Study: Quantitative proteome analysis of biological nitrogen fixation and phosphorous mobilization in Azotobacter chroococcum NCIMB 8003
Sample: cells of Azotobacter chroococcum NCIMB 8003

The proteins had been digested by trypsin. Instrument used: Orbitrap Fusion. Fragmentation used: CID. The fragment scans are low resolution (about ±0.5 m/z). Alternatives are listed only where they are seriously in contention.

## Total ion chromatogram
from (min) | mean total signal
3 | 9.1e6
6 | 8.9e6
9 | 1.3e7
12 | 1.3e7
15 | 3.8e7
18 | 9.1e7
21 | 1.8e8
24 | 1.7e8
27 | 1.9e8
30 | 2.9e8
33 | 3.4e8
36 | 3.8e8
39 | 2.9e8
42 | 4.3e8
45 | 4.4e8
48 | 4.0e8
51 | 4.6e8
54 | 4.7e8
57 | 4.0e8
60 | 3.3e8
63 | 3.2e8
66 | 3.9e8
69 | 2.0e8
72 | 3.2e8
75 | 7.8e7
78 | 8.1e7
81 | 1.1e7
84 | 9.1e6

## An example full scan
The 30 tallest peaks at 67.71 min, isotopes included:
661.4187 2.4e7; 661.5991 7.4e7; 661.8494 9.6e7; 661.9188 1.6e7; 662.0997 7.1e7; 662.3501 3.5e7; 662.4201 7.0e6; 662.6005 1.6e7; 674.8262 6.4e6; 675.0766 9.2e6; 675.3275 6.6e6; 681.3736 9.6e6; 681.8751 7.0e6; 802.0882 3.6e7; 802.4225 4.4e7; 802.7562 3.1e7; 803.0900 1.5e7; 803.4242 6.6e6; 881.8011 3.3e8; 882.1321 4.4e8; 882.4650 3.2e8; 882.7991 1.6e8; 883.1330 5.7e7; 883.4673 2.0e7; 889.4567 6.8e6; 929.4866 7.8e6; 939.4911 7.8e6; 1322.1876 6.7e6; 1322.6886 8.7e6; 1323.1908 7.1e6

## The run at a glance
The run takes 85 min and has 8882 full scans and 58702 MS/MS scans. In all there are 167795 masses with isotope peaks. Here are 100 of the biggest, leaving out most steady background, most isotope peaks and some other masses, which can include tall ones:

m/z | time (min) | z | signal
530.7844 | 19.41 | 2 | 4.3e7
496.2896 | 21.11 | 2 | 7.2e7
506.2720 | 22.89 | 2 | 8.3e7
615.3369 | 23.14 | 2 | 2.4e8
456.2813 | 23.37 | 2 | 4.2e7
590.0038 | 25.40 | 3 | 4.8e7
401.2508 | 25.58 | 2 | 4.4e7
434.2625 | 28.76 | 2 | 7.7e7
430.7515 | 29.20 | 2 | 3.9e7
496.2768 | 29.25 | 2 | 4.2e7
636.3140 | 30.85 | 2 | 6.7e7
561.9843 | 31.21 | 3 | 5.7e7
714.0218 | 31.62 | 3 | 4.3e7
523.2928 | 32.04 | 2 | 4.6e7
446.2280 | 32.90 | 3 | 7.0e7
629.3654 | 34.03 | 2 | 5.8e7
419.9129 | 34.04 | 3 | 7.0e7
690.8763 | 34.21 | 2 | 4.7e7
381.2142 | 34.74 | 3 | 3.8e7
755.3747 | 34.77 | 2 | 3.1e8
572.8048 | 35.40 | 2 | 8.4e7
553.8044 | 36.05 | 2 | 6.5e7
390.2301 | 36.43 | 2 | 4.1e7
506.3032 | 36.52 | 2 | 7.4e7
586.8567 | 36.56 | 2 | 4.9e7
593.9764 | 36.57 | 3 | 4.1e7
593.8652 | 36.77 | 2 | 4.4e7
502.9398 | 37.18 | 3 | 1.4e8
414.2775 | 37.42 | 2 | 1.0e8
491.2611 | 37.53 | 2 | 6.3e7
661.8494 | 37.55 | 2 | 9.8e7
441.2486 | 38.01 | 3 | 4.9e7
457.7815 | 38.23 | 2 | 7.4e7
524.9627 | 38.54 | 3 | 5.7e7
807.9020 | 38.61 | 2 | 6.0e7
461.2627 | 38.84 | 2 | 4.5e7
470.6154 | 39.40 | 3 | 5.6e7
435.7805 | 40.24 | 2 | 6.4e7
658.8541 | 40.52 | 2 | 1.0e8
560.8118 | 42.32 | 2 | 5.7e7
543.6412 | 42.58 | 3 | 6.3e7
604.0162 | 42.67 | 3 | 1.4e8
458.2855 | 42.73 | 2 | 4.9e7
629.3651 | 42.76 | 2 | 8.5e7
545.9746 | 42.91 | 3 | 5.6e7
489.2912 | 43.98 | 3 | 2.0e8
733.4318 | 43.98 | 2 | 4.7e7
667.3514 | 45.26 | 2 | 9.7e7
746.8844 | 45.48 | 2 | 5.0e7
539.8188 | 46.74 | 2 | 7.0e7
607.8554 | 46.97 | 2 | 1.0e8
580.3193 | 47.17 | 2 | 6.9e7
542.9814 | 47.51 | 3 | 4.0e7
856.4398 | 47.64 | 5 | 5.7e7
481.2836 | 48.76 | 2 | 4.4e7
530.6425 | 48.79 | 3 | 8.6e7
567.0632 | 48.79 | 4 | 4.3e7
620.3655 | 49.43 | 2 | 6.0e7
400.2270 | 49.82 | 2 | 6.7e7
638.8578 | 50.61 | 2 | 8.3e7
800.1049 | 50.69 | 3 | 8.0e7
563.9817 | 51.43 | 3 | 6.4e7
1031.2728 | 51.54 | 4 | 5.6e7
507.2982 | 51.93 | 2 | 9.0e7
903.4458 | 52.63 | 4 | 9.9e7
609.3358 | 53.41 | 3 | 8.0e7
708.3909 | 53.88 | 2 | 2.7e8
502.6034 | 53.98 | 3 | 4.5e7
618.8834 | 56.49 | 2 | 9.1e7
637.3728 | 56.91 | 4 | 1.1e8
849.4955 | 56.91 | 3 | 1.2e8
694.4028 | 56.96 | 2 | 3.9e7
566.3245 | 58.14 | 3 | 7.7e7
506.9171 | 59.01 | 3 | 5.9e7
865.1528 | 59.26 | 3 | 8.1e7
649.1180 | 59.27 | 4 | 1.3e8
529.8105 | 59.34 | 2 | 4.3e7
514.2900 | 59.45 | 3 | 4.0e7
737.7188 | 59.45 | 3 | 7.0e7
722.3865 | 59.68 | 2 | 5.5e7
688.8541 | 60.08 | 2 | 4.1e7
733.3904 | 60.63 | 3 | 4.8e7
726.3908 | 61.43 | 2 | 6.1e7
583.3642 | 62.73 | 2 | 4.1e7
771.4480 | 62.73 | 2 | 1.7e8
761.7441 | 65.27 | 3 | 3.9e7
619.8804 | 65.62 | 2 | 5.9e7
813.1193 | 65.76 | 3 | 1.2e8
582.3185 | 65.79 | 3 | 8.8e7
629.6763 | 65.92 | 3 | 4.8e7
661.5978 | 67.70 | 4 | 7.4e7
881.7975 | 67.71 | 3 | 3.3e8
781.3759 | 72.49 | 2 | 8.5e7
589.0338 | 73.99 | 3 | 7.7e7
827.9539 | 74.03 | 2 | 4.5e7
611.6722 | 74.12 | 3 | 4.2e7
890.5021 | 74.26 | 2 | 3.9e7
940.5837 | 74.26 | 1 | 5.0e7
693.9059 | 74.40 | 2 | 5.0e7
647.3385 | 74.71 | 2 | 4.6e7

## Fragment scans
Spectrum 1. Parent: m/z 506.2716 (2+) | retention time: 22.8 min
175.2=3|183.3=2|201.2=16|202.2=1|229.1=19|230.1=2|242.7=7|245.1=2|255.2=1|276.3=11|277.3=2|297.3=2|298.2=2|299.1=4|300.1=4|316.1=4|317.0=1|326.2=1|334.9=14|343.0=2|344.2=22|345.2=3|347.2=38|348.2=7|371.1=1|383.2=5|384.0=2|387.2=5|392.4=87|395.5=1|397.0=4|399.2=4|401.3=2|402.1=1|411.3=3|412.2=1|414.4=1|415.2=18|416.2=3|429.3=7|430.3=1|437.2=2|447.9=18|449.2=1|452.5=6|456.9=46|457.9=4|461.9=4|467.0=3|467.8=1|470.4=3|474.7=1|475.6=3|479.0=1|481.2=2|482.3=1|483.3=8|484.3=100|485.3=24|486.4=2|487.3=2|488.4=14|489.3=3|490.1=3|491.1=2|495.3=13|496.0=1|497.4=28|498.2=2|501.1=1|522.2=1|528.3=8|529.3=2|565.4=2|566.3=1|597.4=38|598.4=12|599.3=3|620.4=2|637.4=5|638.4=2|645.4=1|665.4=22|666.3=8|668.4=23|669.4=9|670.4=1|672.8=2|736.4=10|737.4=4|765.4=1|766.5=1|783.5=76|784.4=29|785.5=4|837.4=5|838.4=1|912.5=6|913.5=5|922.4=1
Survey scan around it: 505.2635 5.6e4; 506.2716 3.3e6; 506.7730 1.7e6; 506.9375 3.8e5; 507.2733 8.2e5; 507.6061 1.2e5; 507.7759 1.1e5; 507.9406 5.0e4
Identified fragments: y1 +R at 175.2, y2 +T at 276.3, y3 +A at 347.2, y4 +H at 484.3, y4++ at 242.7, y5 +L at 597.4, y6 +A at 668.4, y6++ at 334.9, y7 +D at 783.5, y7++ at 392.4, y8 +E at 912.5, y8++ at 456.9, b2 +VE at 229.1, b3 +D at 344.2, b4 +A at 415.2, b5 +L at 528.3, b6 +H at 665.4, b7 +A at 736.4, b8 +T at 837.4, y8-H2O++ at 447.9, a2 at 201.2, a3 at 316.1, a4 at 387.2, a6 at 637.4, parent-H2O++ at 497.4, b4 isotope at 416.2, y4 isotope at 485.3, b5 isotope at 529.3, y5 isotope at 598.4, b6 isotope at 666.3, y6 isotope at 669.4, b7 isotope at 737.4, y7 isotope at 784.4, b8 isotope at 838.4
Best candidate: VEDALHATR 0.99

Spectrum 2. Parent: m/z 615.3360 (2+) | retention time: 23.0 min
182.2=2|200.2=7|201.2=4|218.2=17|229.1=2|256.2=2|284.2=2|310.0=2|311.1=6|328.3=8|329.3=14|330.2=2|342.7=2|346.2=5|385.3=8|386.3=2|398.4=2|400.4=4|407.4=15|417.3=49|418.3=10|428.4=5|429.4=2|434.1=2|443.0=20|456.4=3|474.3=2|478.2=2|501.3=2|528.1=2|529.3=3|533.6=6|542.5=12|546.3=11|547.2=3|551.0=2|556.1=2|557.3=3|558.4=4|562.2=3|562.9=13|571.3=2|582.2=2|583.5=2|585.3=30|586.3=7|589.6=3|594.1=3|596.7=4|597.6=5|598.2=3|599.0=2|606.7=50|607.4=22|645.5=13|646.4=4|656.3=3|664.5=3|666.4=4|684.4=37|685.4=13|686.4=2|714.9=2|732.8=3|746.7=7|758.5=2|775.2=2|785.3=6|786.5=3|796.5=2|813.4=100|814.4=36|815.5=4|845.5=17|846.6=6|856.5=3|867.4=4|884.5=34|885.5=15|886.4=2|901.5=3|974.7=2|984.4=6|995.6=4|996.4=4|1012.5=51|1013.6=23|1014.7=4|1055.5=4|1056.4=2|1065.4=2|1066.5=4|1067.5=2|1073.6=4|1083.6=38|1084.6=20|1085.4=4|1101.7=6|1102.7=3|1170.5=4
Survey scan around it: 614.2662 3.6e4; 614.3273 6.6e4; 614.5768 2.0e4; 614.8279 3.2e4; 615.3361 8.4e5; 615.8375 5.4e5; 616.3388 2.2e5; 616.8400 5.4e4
Identified fragments: y2 +AK at 218.2, y3 +Q at 346.2, y4 +A at 417.3, y5 +E at 546.3, y6 +V at 645.5, y8 +AE at 845.5, y10 +VE at 1073.6, b2 +RV at 256.2, b3 +E at 385.3, b4 +A at 456.4, b5 +E at 585.3, b6 +V at 684.4, b7 +E at 813.4, b7++ at 407.4, b8 +A at 884.5, b8++ at 443.0, b9 +Q at 1012.5, b10 +A at 1083.6, b10++ at 542.5, y2-H2O at 200.2, y3-H2O at 328.3, y3-NH3 at 329.3, y5-NH3 at 529.3, b6-H2O at 666.4, b8-NH3 at 867.4, b9-NH3 at 995.6, b10-NH3 at 1066.5, a4 at 428.4, a5 at 557.3, parent-H2O++ at 606.7, b3 isotope at 386.3, y4 isotope at 418.3, y5 isotope at 547.2, b5 isotope at 586.3, y6 isotope at 646.4, b6 isotope at 685.4, b7 isotope at 814.4, y8 isotope at 846.6, b8 isotope at 885.5, b9 isotope at 1013.6, b10-NH3 isotope at 1067.5, b10 isotope at 1084.6
Best candidate: RVEAEVEAQAK 0.99

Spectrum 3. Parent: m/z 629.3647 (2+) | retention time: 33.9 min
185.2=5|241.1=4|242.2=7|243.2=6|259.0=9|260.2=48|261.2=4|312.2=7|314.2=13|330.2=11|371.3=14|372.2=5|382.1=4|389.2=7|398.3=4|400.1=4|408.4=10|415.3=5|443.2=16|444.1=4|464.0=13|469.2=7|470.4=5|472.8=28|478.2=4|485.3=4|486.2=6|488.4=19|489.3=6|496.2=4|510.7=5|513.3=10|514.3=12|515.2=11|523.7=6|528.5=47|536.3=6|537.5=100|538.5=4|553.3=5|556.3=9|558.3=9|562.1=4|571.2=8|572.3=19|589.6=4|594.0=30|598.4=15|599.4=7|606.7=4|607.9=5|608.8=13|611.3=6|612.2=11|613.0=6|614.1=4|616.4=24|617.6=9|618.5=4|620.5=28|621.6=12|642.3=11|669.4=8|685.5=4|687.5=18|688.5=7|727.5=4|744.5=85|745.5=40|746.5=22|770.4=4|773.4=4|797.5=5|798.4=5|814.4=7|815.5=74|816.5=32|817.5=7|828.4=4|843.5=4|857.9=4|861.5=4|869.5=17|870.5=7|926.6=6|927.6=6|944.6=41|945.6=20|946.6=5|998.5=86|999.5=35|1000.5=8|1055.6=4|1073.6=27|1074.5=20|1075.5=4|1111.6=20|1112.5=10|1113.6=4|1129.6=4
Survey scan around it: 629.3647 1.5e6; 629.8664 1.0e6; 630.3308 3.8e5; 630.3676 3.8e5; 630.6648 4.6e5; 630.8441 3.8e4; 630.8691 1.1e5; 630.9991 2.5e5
Identified fragments: y2 +LK at 260.2, y3 +E at 389.2, y4 +V at 488.4, y5 +K at 616.4, y6 +A at 687.5, y7 +G at 744.5, y8 +A at 815.5, y8++ at 408.4, y9 +E at 944.6, y9++ at 472.8, y10 +E at 1073.6, y10++ at 537.5, y11++ +L at 594.0, b2 +AL at 185.2, b3 +E at 314.2, b4 +E at 443.2, b5 +A at 514.3, b6 +G at 571.2, b7 +A at 642.3, b8 +K at 770.4, b9 +V at 869.5, b10 +E at 998.5, b11 +L at 1111.6, b11++ at 556.3, y2-H2O at 242.2, y3-H2O at 371.3, y5-H2O at 598.4, y6-H2O at 669.4, y7-NH3 at 727.5, y8-H2O at 797.5, y9-H2O at 926.6, y9-NH3 at 927.6, y10-H2O at 1055.6, y10-H2O++ at 528.5, b5-H2O at 496.2, b6-H2O at 553.3, a4 at 415.3, parent-H2O++ at 620.5, b4 isotope at 444.1, y4 isotope at 489.3, y5 isotope at 617.6, y6 isotope at 688.5, y7 isotope at 745.5, y8 isotope at 816.5, b9 isotope at 870.5, y9 isotope at 945.6, b10 isotope at 999.5, y10 isotope at 1074.5, b11 isotope at 1112.5
Best candidate: ALEEAGAKVELK 0.99

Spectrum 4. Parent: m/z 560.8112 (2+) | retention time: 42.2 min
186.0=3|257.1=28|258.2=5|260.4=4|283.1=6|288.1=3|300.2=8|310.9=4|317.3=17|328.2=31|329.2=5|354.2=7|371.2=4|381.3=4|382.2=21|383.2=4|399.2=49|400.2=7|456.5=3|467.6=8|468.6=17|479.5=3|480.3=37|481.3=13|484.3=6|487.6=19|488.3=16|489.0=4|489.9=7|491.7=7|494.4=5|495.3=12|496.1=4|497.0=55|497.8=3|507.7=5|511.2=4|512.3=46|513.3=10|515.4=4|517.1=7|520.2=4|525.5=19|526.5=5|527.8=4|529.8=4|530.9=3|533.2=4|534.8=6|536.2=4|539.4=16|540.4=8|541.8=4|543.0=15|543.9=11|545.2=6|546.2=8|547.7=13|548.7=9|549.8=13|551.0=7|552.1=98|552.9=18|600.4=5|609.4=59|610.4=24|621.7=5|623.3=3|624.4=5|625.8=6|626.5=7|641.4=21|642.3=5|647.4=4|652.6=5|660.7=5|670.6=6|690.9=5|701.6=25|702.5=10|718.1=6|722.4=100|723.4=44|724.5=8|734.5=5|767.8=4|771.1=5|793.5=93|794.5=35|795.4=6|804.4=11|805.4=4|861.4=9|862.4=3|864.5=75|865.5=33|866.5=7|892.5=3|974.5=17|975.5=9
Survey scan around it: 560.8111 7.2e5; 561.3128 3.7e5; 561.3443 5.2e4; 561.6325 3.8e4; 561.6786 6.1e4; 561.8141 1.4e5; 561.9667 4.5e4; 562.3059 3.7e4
Identified fragments: y3 +GLK at 317.3, y4 +Y at 480.3, y5 +E at 609.4, y6 +L at 722.4, y7 +A at 793.5, y8 +A at 864.5, y9++ +Q at 497.0, y10++ +G at 525.5, b3 +AGQ at 257.1, b4 +A at 328.2, b5 +A at 399.2, b6 +L at 512.3, b7 +E at 641.4, b8 +Y at 804.4, b9 +G at 861.4, b10 +L at 974.5, b5-H2O at 381.3, b5-NH3 at 382.2, b6-H2O at 494.4, b6-NH3 at 495.3, b7-H2O at 623.3, b7-NH3 at 624.4, parent-H2O++ at 552.1, b5-NH3 isotope at 383.2, b5 isotope at 400.2, y4 isotope at 481.3, b6 isotope at 513.3, y5 isotope at 610.4, b7 isotope at 642.3, y6 isotope at 723.4, y7 isotope at 794.5, b8 isotope at 805.4, b9 isotope at 862.4, y8 isotope at 865.5
Best candidate: AGQAALEYGLK 0.99

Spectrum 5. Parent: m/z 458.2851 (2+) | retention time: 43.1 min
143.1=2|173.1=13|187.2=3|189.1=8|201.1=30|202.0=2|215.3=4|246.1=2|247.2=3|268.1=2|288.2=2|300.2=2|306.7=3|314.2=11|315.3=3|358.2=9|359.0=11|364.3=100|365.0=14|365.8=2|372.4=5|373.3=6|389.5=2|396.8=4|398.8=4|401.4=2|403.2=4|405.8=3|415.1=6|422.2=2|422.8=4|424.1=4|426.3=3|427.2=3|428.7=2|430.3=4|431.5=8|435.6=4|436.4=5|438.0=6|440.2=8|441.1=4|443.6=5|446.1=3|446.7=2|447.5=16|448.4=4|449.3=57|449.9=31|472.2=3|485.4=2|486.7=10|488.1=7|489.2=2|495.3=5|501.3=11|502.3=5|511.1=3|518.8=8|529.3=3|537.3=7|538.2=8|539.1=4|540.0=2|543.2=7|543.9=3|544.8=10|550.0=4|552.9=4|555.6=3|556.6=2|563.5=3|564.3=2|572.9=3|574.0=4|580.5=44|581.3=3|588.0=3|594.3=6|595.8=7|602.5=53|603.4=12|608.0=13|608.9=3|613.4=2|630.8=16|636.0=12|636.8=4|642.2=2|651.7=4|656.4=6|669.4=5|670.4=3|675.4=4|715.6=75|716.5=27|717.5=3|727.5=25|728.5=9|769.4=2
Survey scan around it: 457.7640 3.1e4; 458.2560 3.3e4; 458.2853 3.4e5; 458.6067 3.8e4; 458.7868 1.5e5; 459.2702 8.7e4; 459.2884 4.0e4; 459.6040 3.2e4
Identified fragments: y2 +VK at 246.1, y4 +AL at 430.3, y5 +A at 501.3, y6 +T at 602.5, y7 +I at 715.6, b2 +AE at 201.1, b3 +I at 314.2, b8 at 769.4, a2 at 173.1, parent-H2O++ at 449.3, y5 isotope at 502.3, y6 isotope at 603.4, y7 isotope at 716.5
Best candidate: AEITAALVK 0.99

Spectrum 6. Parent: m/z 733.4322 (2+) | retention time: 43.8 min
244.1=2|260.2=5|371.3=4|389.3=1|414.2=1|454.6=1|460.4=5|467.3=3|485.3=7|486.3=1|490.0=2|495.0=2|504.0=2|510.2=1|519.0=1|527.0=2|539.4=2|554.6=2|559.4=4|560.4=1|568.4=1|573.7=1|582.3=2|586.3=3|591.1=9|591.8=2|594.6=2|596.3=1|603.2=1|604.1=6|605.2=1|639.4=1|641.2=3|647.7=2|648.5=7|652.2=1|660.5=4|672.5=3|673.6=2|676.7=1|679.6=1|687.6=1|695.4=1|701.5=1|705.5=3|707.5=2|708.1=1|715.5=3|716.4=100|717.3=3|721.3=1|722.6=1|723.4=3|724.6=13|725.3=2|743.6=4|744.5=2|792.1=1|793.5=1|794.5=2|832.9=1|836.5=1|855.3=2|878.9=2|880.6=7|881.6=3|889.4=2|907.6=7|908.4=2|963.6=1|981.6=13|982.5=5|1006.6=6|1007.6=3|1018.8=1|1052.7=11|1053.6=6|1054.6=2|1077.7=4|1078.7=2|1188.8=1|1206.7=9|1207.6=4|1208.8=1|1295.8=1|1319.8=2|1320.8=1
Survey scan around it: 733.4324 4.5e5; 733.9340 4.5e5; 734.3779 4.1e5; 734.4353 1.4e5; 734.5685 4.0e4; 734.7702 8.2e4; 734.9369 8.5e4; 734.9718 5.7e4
Identified fragments: y2 +LK at 260.2, y4 +AE at 460.4, y5 +V at 559.4, y6 +I at 672.5, y7 +A at 743.6, y8 +H at 880.6, y9 +T at 981.6, y10 +A at 1052.7, y10++ at 527.0, y11++ +K at 591.1, y12++ +D at 648.5, b5 at 485.3, b6 +T at 586.3, b7 +H at 723.4, b8 +A at 794.5, b9 +I at 907.6, b10 +V at 1006.6, b11 +A at 1077.7, b12 +E at 1206.7, b13 +L at 1319.8, y3-H2O at 371.3, b5-H2O at 467.3, parent-H2O++ at 724.6, b5 isotope at 486.3, y5 isotope at 560.4, y7 isotope at 744.5, y8 isotope at 881.6, b9 isotope at 908.4, y9 isotope at 982.5, b10 isotope at 1007.6, y10 isotope at 1053.6, b11 isotope at 1078.7, b12 isotope at 1207.6, b13 isotope at 1320.8
Best candidate: GIDKATHAIVAELK 0.99

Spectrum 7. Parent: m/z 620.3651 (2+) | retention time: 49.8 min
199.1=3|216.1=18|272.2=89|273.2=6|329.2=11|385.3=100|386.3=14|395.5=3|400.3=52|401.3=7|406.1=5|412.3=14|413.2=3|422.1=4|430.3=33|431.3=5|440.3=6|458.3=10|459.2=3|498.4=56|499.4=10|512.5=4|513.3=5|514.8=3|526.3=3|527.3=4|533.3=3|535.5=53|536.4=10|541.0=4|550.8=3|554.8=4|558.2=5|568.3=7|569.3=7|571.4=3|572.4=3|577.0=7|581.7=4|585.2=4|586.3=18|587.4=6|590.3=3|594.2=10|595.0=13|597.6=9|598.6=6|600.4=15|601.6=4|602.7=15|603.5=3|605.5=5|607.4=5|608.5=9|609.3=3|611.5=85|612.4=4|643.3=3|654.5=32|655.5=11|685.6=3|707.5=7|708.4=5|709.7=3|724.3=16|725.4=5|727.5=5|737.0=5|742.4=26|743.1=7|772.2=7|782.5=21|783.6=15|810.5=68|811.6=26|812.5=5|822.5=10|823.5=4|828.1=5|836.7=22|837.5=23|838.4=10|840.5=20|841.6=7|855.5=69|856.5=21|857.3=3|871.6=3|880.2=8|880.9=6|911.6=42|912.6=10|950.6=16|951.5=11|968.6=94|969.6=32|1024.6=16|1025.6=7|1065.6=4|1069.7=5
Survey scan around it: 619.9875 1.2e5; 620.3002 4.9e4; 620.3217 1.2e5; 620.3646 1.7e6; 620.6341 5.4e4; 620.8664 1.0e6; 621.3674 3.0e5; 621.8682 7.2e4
Identified fragments: y3 +IPR at 385.3, y4 +I at 498.4, y6 +GV at 654.5, y7 +Q at 782.5, y8 +E at 911.6, y9 +G at 968.6, y10 +T at 1069.7, y10++ at 535.5, b4 at 329.2, b5 +E at 458.3, b6 +Q at 586.3, b7 +G at 643.3, b8 +V at 742.4, b9 +I at 855.5, b11 +IP at 1065.6, b5-H2O at 440.3, b6-H2O at 568.3, b8-H2O at 724.3, b9-H2O at 837.5, a5 at 430.3, y2 or b3 at 272.2, b10-H2O or y9-H2O at 950.6, parent-H2O++ at 611.5, y3 isotope at 386.3, b5 isotope at 459.2, y4 isotope at 499.4, b6 isotope at 587.4, y6 isotope at 655.5, b9-H2O isotope at 838.4, b9 isotope at 856.5, y8 isotope at 912.6, y9 isotope at 969.6
Best candidate: GLTGEQGVIIPR 0.99

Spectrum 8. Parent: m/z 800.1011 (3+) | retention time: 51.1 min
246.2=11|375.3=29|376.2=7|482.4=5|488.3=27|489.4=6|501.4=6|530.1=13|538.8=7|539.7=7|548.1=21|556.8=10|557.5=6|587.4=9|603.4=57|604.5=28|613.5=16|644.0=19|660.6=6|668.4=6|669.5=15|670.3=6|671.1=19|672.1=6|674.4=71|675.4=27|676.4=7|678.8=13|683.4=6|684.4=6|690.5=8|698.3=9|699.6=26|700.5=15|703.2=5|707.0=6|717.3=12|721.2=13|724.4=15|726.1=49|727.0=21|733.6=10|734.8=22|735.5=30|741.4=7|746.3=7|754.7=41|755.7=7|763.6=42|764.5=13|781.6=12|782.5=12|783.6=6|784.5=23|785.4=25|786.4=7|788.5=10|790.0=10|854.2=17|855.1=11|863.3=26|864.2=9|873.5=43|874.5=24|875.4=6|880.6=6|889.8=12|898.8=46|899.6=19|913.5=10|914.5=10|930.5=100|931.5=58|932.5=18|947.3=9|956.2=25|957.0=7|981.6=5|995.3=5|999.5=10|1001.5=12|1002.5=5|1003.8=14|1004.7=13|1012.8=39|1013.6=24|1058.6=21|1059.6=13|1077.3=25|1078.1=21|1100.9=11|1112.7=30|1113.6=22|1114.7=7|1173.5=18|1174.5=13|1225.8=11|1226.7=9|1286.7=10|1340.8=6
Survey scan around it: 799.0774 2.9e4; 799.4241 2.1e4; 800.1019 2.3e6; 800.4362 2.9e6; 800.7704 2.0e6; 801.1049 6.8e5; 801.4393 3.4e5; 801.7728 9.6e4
Identified fragments: y2 +AR at 246.2, y3 +E at 375.3, y4 +I at 488.3, y5 +D at 603.4, y6 +A at 674.4, y8 +AQ at 873.5, y9 +G at 930.5, y10 +A at 1001.5, y10++ at 501.4, y11 +G at 1058.6, y11++ at 530.1, y12++ +D at 587.4, y13 +I at 1286.7, y13++ at 644.0, y21++ at 1100.9, b6 at 683.4, b9 +NTT at 999.5, b10 +I at 1112.7, b11 +I at 1225.8, b11++ at 613.5, b12 +D at 1340.8, b12++ at 671.1, b13++ +G at 699.6, b15++ +AG at 763.6, b17++ +AQ at 863.3, b18++ +A at 898.8, b19++ +D at 956.2, b20++ +I at 1012.8, b21++ +E at 1077.3, y7-H2O at 784.5, y7-NH3 at 785.4, y9-NH3 at 913.5, b8-H2O at 880.6, b9-H2O at 981.6, b14-H2O++ at 726.1, b15-H2O++ at 754.7, b16-H2O++ at 790.0, y3 isotope at 376.2, y4 isotope at 489.4, y5 isotope at 604.5, y6 isotope at 675.4, y7-NH3 isotope at 786.4, y8 isotope at 874.5, y9 isotope at 931.5, y10 isotope at 1002.5, y11 isotope at 1059.6, b10 isotope at 1113.6, b11 isotope at 1226.7
Best candidate: VVLNKENTTIIDGAGAQADIEAR 0.99

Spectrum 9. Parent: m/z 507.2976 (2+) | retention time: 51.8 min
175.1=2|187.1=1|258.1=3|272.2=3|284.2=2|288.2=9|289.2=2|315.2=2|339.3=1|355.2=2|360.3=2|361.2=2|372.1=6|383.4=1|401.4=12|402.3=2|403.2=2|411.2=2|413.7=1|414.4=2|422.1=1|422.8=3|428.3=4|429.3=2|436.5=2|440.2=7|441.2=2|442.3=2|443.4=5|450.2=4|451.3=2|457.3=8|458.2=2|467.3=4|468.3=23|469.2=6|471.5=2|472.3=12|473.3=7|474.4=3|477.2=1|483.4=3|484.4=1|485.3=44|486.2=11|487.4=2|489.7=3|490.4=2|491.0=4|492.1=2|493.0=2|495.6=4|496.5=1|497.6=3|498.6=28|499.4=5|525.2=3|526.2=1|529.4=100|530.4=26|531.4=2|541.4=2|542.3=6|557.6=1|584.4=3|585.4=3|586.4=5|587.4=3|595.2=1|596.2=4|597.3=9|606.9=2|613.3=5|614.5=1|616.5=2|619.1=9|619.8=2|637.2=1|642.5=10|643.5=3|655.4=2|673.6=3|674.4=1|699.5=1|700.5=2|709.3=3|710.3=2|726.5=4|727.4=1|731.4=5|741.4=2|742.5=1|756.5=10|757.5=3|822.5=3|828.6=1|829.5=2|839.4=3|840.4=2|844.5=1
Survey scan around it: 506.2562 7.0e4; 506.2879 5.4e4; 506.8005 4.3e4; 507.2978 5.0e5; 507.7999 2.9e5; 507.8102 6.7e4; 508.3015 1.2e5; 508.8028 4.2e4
Identified fragments: y1 +R at 175.1, y2 +L at 288.2, y3 +L at 401.4, y4 +A at 472.3, y5 +G at 529.4, y6 +I at 642.5, y7 +N at 756.5, b3 +AGE at 258.1, b4 +N at 372.1, b5 +I at 485.3, b6 +G at 542.3, b7 +A at 613.3, b8 +L at 726.5, b9 +L at 839.4, b5-H2O at 467.3, b5-NH3 at 468.3, b6-NH3 at 525.2, b7-NH3 at 596.2, b8-NH3 at 709.3, b9-NH3 at 822.5, a5 at 457.3, parent-H2O++ at 498.6, y3 isotope at 402.3, b5-NH3 isotope at 469.2, b5 isotope at 486.2, y5 isotope at 530.4, b7 isotope at 614.5, y6 isotope at 643.5, b8-NH3 isotope at 710.3, b8 isotope at 727.4, y7 isotope at 757.5, b9 isotope at 840.4
Best candidate: AGENIGALLR 0.99

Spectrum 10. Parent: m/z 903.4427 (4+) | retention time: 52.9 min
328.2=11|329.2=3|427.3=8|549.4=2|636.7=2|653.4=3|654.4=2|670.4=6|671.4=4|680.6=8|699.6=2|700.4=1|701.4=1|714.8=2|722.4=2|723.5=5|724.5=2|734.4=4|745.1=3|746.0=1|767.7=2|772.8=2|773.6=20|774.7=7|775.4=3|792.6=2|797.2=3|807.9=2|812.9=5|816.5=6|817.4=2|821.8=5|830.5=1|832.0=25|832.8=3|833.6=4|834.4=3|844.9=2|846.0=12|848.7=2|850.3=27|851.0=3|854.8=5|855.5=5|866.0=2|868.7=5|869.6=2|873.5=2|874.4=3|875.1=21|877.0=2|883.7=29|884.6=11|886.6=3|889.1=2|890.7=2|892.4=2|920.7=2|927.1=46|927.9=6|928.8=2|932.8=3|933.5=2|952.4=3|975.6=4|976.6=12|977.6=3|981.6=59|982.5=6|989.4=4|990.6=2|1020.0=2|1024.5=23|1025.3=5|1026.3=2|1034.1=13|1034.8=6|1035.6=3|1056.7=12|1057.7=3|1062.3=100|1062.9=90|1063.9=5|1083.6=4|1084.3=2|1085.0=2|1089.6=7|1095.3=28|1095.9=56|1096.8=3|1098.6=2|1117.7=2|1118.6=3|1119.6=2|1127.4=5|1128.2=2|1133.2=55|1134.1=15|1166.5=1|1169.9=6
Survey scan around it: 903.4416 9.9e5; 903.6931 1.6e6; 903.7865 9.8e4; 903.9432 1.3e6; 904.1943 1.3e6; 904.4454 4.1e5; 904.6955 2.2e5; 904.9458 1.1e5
Identified fragments: y5 at 549.4, y7 +NA at 734.4, y15++ at 773.6, y17++ +GY at 883.7, y19++ +SV at 976.6, y20++ +D at 1034.1, y21++ +V at 1083.6, y24+++ +GNR at 832.0, y27+++ +GVE at 927.1, y28+++ +Y at 981.6, y31+++ +VNE at 1095.3, y32+++ +L at 1133.2, b3 +DVL at 328.2, b4 +V at 427.3, b6 +NE at 670.4, b9 +YGV at 989.4, b10 +E at 1118.6, b19-H2O++ or y29+++ at 1024.5, b20++ or y30+++ at 1062.3, b9 isotope at 990.6, b10 isotope at 1119.6
Best candidate: DVLVNEYGVEGNRVDSVGYGESRPVADNATESGR 0.99

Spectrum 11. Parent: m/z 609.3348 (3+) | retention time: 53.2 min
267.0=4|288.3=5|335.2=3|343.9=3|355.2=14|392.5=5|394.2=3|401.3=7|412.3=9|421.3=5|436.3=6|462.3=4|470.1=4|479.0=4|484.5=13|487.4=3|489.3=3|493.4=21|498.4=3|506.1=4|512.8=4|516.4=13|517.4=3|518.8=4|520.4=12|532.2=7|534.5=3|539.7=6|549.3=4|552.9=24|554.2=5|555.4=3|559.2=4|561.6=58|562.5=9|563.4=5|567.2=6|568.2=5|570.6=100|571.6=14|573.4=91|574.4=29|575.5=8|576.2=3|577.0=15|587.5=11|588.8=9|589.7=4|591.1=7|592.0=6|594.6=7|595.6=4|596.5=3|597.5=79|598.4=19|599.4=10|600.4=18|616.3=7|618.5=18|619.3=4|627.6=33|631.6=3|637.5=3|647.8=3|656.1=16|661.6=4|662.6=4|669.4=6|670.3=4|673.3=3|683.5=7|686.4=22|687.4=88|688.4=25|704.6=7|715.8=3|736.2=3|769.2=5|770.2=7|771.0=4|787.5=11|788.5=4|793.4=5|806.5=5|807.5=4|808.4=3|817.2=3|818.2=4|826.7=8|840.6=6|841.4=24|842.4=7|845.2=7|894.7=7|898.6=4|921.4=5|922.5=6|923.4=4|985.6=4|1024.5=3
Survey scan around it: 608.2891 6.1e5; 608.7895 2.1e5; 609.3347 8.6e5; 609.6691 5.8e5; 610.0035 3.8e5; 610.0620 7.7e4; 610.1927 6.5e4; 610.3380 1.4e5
Identified fragments: y2 +IR at 288.3, y3 +L at 401.3, y4 +D at 516.4, y5 +G at 573.4, y6 +I at 686.4, y7 +T at 787.5, y9 +PT at 985.6, y9++ at 493.4, y11++ +PG at 570.6, b5 at 616.3, b6 +A at 687.4, b8 +PG at 841.4, b10++ +PT at 520.4, b12++ +TI at 627.6, b13++ +G at 656.1, y4-H2O at 498.4, y9-H2O++ at 484.5, b8-H2O++ at 412.3, b12-H2O++ at 618.5, y11-H2O++ or b11-H2O++ at 561.6, y4 isotope at 517.4, y5 isotope at 574.4, b6 isotope at 688.4, y7 isotope at 788.5, b8 isotope at 842.4
Best candidate: KQETEAPGPTTIGDLIR 0.99

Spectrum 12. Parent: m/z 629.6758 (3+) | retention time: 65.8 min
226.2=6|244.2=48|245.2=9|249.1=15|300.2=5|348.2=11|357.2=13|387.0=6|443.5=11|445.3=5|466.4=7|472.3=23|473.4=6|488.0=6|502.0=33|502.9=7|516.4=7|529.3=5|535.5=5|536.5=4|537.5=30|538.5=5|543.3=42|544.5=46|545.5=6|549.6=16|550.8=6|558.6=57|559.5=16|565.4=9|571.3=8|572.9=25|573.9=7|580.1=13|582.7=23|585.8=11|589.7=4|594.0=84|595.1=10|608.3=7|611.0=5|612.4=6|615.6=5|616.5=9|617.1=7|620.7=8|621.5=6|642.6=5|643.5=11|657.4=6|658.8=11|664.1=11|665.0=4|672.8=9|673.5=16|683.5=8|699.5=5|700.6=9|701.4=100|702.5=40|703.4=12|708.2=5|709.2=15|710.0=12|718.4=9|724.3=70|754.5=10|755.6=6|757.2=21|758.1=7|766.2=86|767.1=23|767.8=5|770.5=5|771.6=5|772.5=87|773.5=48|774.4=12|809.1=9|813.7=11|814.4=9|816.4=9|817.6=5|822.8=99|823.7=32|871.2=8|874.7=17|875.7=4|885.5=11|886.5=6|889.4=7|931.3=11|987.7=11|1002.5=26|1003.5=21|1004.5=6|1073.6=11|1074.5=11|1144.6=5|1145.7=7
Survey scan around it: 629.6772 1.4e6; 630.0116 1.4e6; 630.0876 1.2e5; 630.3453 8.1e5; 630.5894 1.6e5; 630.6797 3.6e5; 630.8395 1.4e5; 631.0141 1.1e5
Identified fragments: y2 +PK at 244.2, y3 +I at 357.2, y4 +D at 472.3, y5 +A at 543.3, y7 +AS at 701.4, y8 +A at 772.5, y9 +I at 885.5, y9++ at 443.5, b7 at 816.4, b8++ +D at 466.4, b9 +A at 1002.5, b9++ at 502.0, b10++ +I at 558.6, b11++ +A at 594.0, b13++ +AS at 672.8, b15++ +AD at 766.2, b16++ +I at 822.8, b17++ +P at 871.2, y2-H2O at 226.2, y6-H2O at 612.4, y8-H2O at 754.5, y4 isotope at 473.4, y7 isotope at 702.5, y8-H2O isotope at 755.6, y8 isotope at 773.5, b7 isotope at 817.6, y9 isotope at 886.5, b9 isotope at 1003.5
Best candidate: MNKSELIDAIAASADIPK 0.99

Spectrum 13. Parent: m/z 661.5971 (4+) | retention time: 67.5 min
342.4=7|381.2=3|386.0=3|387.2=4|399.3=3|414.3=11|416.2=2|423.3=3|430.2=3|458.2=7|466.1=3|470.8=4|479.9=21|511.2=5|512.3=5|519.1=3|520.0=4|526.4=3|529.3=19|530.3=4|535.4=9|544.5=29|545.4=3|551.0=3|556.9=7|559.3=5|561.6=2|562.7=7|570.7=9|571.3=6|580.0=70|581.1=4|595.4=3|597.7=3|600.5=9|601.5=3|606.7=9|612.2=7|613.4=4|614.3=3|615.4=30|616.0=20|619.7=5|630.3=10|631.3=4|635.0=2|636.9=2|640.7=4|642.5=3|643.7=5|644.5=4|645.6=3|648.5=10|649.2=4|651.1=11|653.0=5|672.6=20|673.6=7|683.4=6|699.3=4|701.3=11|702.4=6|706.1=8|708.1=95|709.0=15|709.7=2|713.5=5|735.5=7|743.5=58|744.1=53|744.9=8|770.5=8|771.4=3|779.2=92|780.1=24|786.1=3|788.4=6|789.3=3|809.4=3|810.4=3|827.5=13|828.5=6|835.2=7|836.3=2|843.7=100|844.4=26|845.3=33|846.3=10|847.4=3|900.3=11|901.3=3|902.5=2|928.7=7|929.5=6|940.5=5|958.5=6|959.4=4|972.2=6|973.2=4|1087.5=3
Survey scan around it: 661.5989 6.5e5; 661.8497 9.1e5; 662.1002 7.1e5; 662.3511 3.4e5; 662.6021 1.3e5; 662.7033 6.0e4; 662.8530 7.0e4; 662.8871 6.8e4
Identified fragments: y10 at 902.5, y14++ at 615.4, y15++ +N at 672.6, y19++ at 843.7, y20++ +I at 900.3, y20+++ at 600.5, y22+++ +SG at 648.5, b5 at 529.3, b6 +T at 630.3, b7 +A at 701.3, b8 +S at 788.4, b9 +G at 845.3, b10 +I at 958.5, b10++ at 479.9, b14++ at 651.1, b9-H2O at 827.5, y13++ or b12++ at 580.0, y16++ or b15++ at 708.1, y17++ or b16++ at 743.5, y18++ or b17++ at 779.2, b5 isotope at 530.3, b6 isotope at 631.3, b7 isotope at 702.4, b8 isotope at 789.3, b9-H2O isotope at 828.5, b9 isotope at 846.3, b10 isotope at 959.4
Best candidate: QASEITASGIEAAANAAGQAAAQAASGKK 0.99

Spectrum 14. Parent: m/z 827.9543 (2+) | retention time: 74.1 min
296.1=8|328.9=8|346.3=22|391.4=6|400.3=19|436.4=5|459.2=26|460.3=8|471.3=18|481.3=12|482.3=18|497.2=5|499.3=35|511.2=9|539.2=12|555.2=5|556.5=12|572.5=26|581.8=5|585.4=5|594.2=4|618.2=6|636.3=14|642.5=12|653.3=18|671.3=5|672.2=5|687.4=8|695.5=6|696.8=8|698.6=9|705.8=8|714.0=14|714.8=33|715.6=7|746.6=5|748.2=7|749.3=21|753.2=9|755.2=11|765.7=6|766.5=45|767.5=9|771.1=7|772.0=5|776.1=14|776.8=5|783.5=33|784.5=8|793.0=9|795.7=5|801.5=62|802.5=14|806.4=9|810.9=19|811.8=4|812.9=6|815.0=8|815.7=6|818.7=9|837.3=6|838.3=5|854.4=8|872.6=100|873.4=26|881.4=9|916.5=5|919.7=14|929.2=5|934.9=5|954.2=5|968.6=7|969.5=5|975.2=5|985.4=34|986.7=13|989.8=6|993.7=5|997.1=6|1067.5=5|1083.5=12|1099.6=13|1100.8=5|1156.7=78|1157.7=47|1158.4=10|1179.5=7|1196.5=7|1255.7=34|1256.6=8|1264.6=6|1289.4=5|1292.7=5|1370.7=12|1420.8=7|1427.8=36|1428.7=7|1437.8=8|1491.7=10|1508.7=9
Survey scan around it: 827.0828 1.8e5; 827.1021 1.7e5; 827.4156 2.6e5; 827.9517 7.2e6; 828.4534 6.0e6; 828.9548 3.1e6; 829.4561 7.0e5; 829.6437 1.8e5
Identified fragments: y3 +QAK at 346.3, y4 +L at 459.2, y5 +L at 572.5, y6 +D at 687.4, y7 +N at 801.5, y8 +A at 872.6, y9 +L at 985.4, y10 +N at 1099.6, y11 +G at 1156.7, y12 +V at 1255.7, y13 +D at 1370.7, y14 +G at 1427.8, y14++ at 714.8, y15++ +I at 771.1, b4 at 400.3, b5 +V at 499.3, b6 +G at 556.5, b8 +NL at 783.5, b9 +A at 854.4, b11 +ND at 1083.5, b12 +L at 1196.5, b14 +LQ at 1437.8, b15 +A at 1508.7, b5-H2O at 481.3, b5-NH3 at 482.3, b7-NH3 at 653.3, b13-NH3 at 1292.7, b14-NH3 at 1420.8, a5 at 471.3, a7 at 642.5, y4 isotope at 460.3, y7 isotope at 802.5, y8 isotope at 873.4, y10 isotope at 1100.8, y11 isotope at 1157.7, y12 isotope at 1256.6, y14 isotope at 1428.7
Best candidate: NIGDVGNLANDLLQAK 0.99

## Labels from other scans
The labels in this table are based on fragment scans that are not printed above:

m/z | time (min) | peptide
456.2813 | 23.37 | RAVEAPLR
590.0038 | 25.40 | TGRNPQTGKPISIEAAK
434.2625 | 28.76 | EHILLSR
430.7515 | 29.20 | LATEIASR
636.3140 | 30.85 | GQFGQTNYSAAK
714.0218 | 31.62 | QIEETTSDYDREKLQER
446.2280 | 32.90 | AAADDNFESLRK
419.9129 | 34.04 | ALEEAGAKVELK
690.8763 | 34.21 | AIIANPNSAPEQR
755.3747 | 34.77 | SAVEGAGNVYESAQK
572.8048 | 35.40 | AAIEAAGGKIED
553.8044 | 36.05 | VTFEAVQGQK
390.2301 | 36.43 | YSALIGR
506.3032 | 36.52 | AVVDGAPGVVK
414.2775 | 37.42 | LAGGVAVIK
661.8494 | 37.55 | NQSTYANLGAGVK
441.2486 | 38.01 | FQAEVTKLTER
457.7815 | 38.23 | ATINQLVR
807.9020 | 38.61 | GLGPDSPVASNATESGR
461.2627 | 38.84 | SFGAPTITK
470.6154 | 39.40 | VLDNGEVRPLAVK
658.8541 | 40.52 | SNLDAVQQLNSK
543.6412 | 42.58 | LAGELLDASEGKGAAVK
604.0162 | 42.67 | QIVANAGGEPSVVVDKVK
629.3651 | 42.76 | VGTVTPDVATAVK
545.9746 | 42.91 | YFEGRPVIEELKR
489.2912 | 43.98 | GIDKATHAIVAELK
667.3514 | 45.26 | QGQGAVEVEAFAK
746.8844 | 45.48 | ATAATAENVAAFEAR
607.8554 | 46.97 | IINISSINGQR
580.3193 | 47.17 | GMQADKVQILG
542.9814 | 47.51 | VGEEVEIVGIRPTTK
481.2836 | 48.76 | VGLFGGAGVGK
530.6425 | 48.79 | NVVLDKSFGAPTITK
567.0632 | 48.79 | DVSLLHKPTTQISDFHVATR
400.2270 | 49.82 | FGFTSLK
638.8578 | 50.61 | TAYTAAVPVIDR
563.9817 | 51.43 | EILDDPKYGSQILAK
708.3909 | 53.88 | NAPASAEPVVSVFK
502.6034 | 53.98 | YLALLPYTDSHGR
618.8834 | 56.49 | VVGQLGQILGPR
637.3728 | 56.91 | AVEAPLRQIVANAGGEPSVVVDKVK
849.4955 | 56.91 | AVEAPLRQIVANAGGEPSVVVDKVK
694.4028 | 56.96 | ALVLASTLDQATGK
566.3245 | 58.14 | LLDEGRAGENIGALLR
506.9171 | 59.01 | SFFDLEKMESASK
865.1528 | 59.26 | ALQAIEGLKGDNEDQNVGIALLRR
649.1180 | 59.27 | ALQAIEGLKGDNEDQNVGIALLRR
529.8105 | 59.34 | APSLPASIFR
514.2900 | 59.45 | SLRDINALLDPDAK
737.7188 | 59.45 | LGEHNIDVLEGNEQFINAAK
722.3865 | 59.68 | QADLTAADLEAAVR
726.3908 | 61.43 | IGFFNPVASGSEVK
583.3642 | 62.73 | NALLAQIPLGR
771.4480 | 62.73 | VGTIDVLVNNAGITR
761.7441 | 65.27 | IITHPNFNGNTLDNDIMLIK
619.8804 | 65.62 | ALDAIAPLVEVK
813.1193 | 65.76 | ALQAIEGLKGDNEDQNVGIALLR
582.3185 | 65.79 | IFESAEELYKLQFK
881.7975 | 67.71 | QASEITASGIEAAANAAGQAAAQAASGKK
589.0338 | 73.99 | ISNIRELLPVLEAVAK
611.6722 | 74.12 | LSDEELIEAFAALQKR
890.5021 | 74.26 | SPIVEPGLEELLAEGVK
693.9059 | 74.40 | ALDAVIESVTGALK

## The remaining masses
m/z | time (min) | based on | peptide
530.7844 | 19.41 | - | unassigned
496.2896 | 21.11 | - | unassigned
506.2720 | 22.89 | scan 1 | VEDALHATR
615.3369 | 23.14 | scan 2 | RVEAEVEAQAK
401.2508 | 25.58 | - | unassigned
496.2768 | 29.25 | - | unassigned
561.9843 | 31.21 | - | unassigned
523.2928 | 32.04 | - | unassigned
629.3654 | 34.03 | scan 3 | ALEEAGAKVELK
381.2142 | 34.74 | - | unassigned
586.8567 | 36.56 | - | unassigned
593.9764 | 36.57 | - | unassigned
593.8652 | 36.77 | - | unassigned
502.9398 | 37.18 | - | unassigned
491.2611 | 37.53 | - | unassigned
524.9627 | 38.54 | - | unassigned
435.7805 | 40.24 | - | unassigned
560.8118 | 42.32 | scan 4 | AGQAALEYGLK
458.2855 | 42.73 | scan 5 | AEITAALVK
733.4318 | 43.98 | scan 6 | GIDKATHAIVAELK
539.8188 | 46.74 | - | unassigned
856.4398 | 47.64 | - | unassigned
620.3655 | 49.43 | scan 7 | GLTGEQGVIIPR
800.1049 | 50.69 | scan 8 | VVLNKENTTIIDGAGAQADIEAR
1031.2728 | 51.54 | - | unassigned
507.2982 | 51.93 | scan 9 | AGENIGALLR
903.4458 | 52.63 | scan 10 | DVLVNEYGVEGNRVDSVGYGESRPVADNATESGR
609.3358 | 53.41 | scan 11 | KQETEAPGPTTIGDLIR
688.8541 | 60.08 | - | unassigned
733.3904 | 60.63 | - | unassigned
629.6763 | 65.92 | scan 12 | MNKSELIDAIAASADIPK
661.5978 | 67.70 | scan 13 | QASEITASGIEAAANAAGQAAAQAASGKK
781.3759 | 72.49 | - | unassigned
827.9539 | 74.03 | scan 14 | NIGDVGNLANDLLQAK
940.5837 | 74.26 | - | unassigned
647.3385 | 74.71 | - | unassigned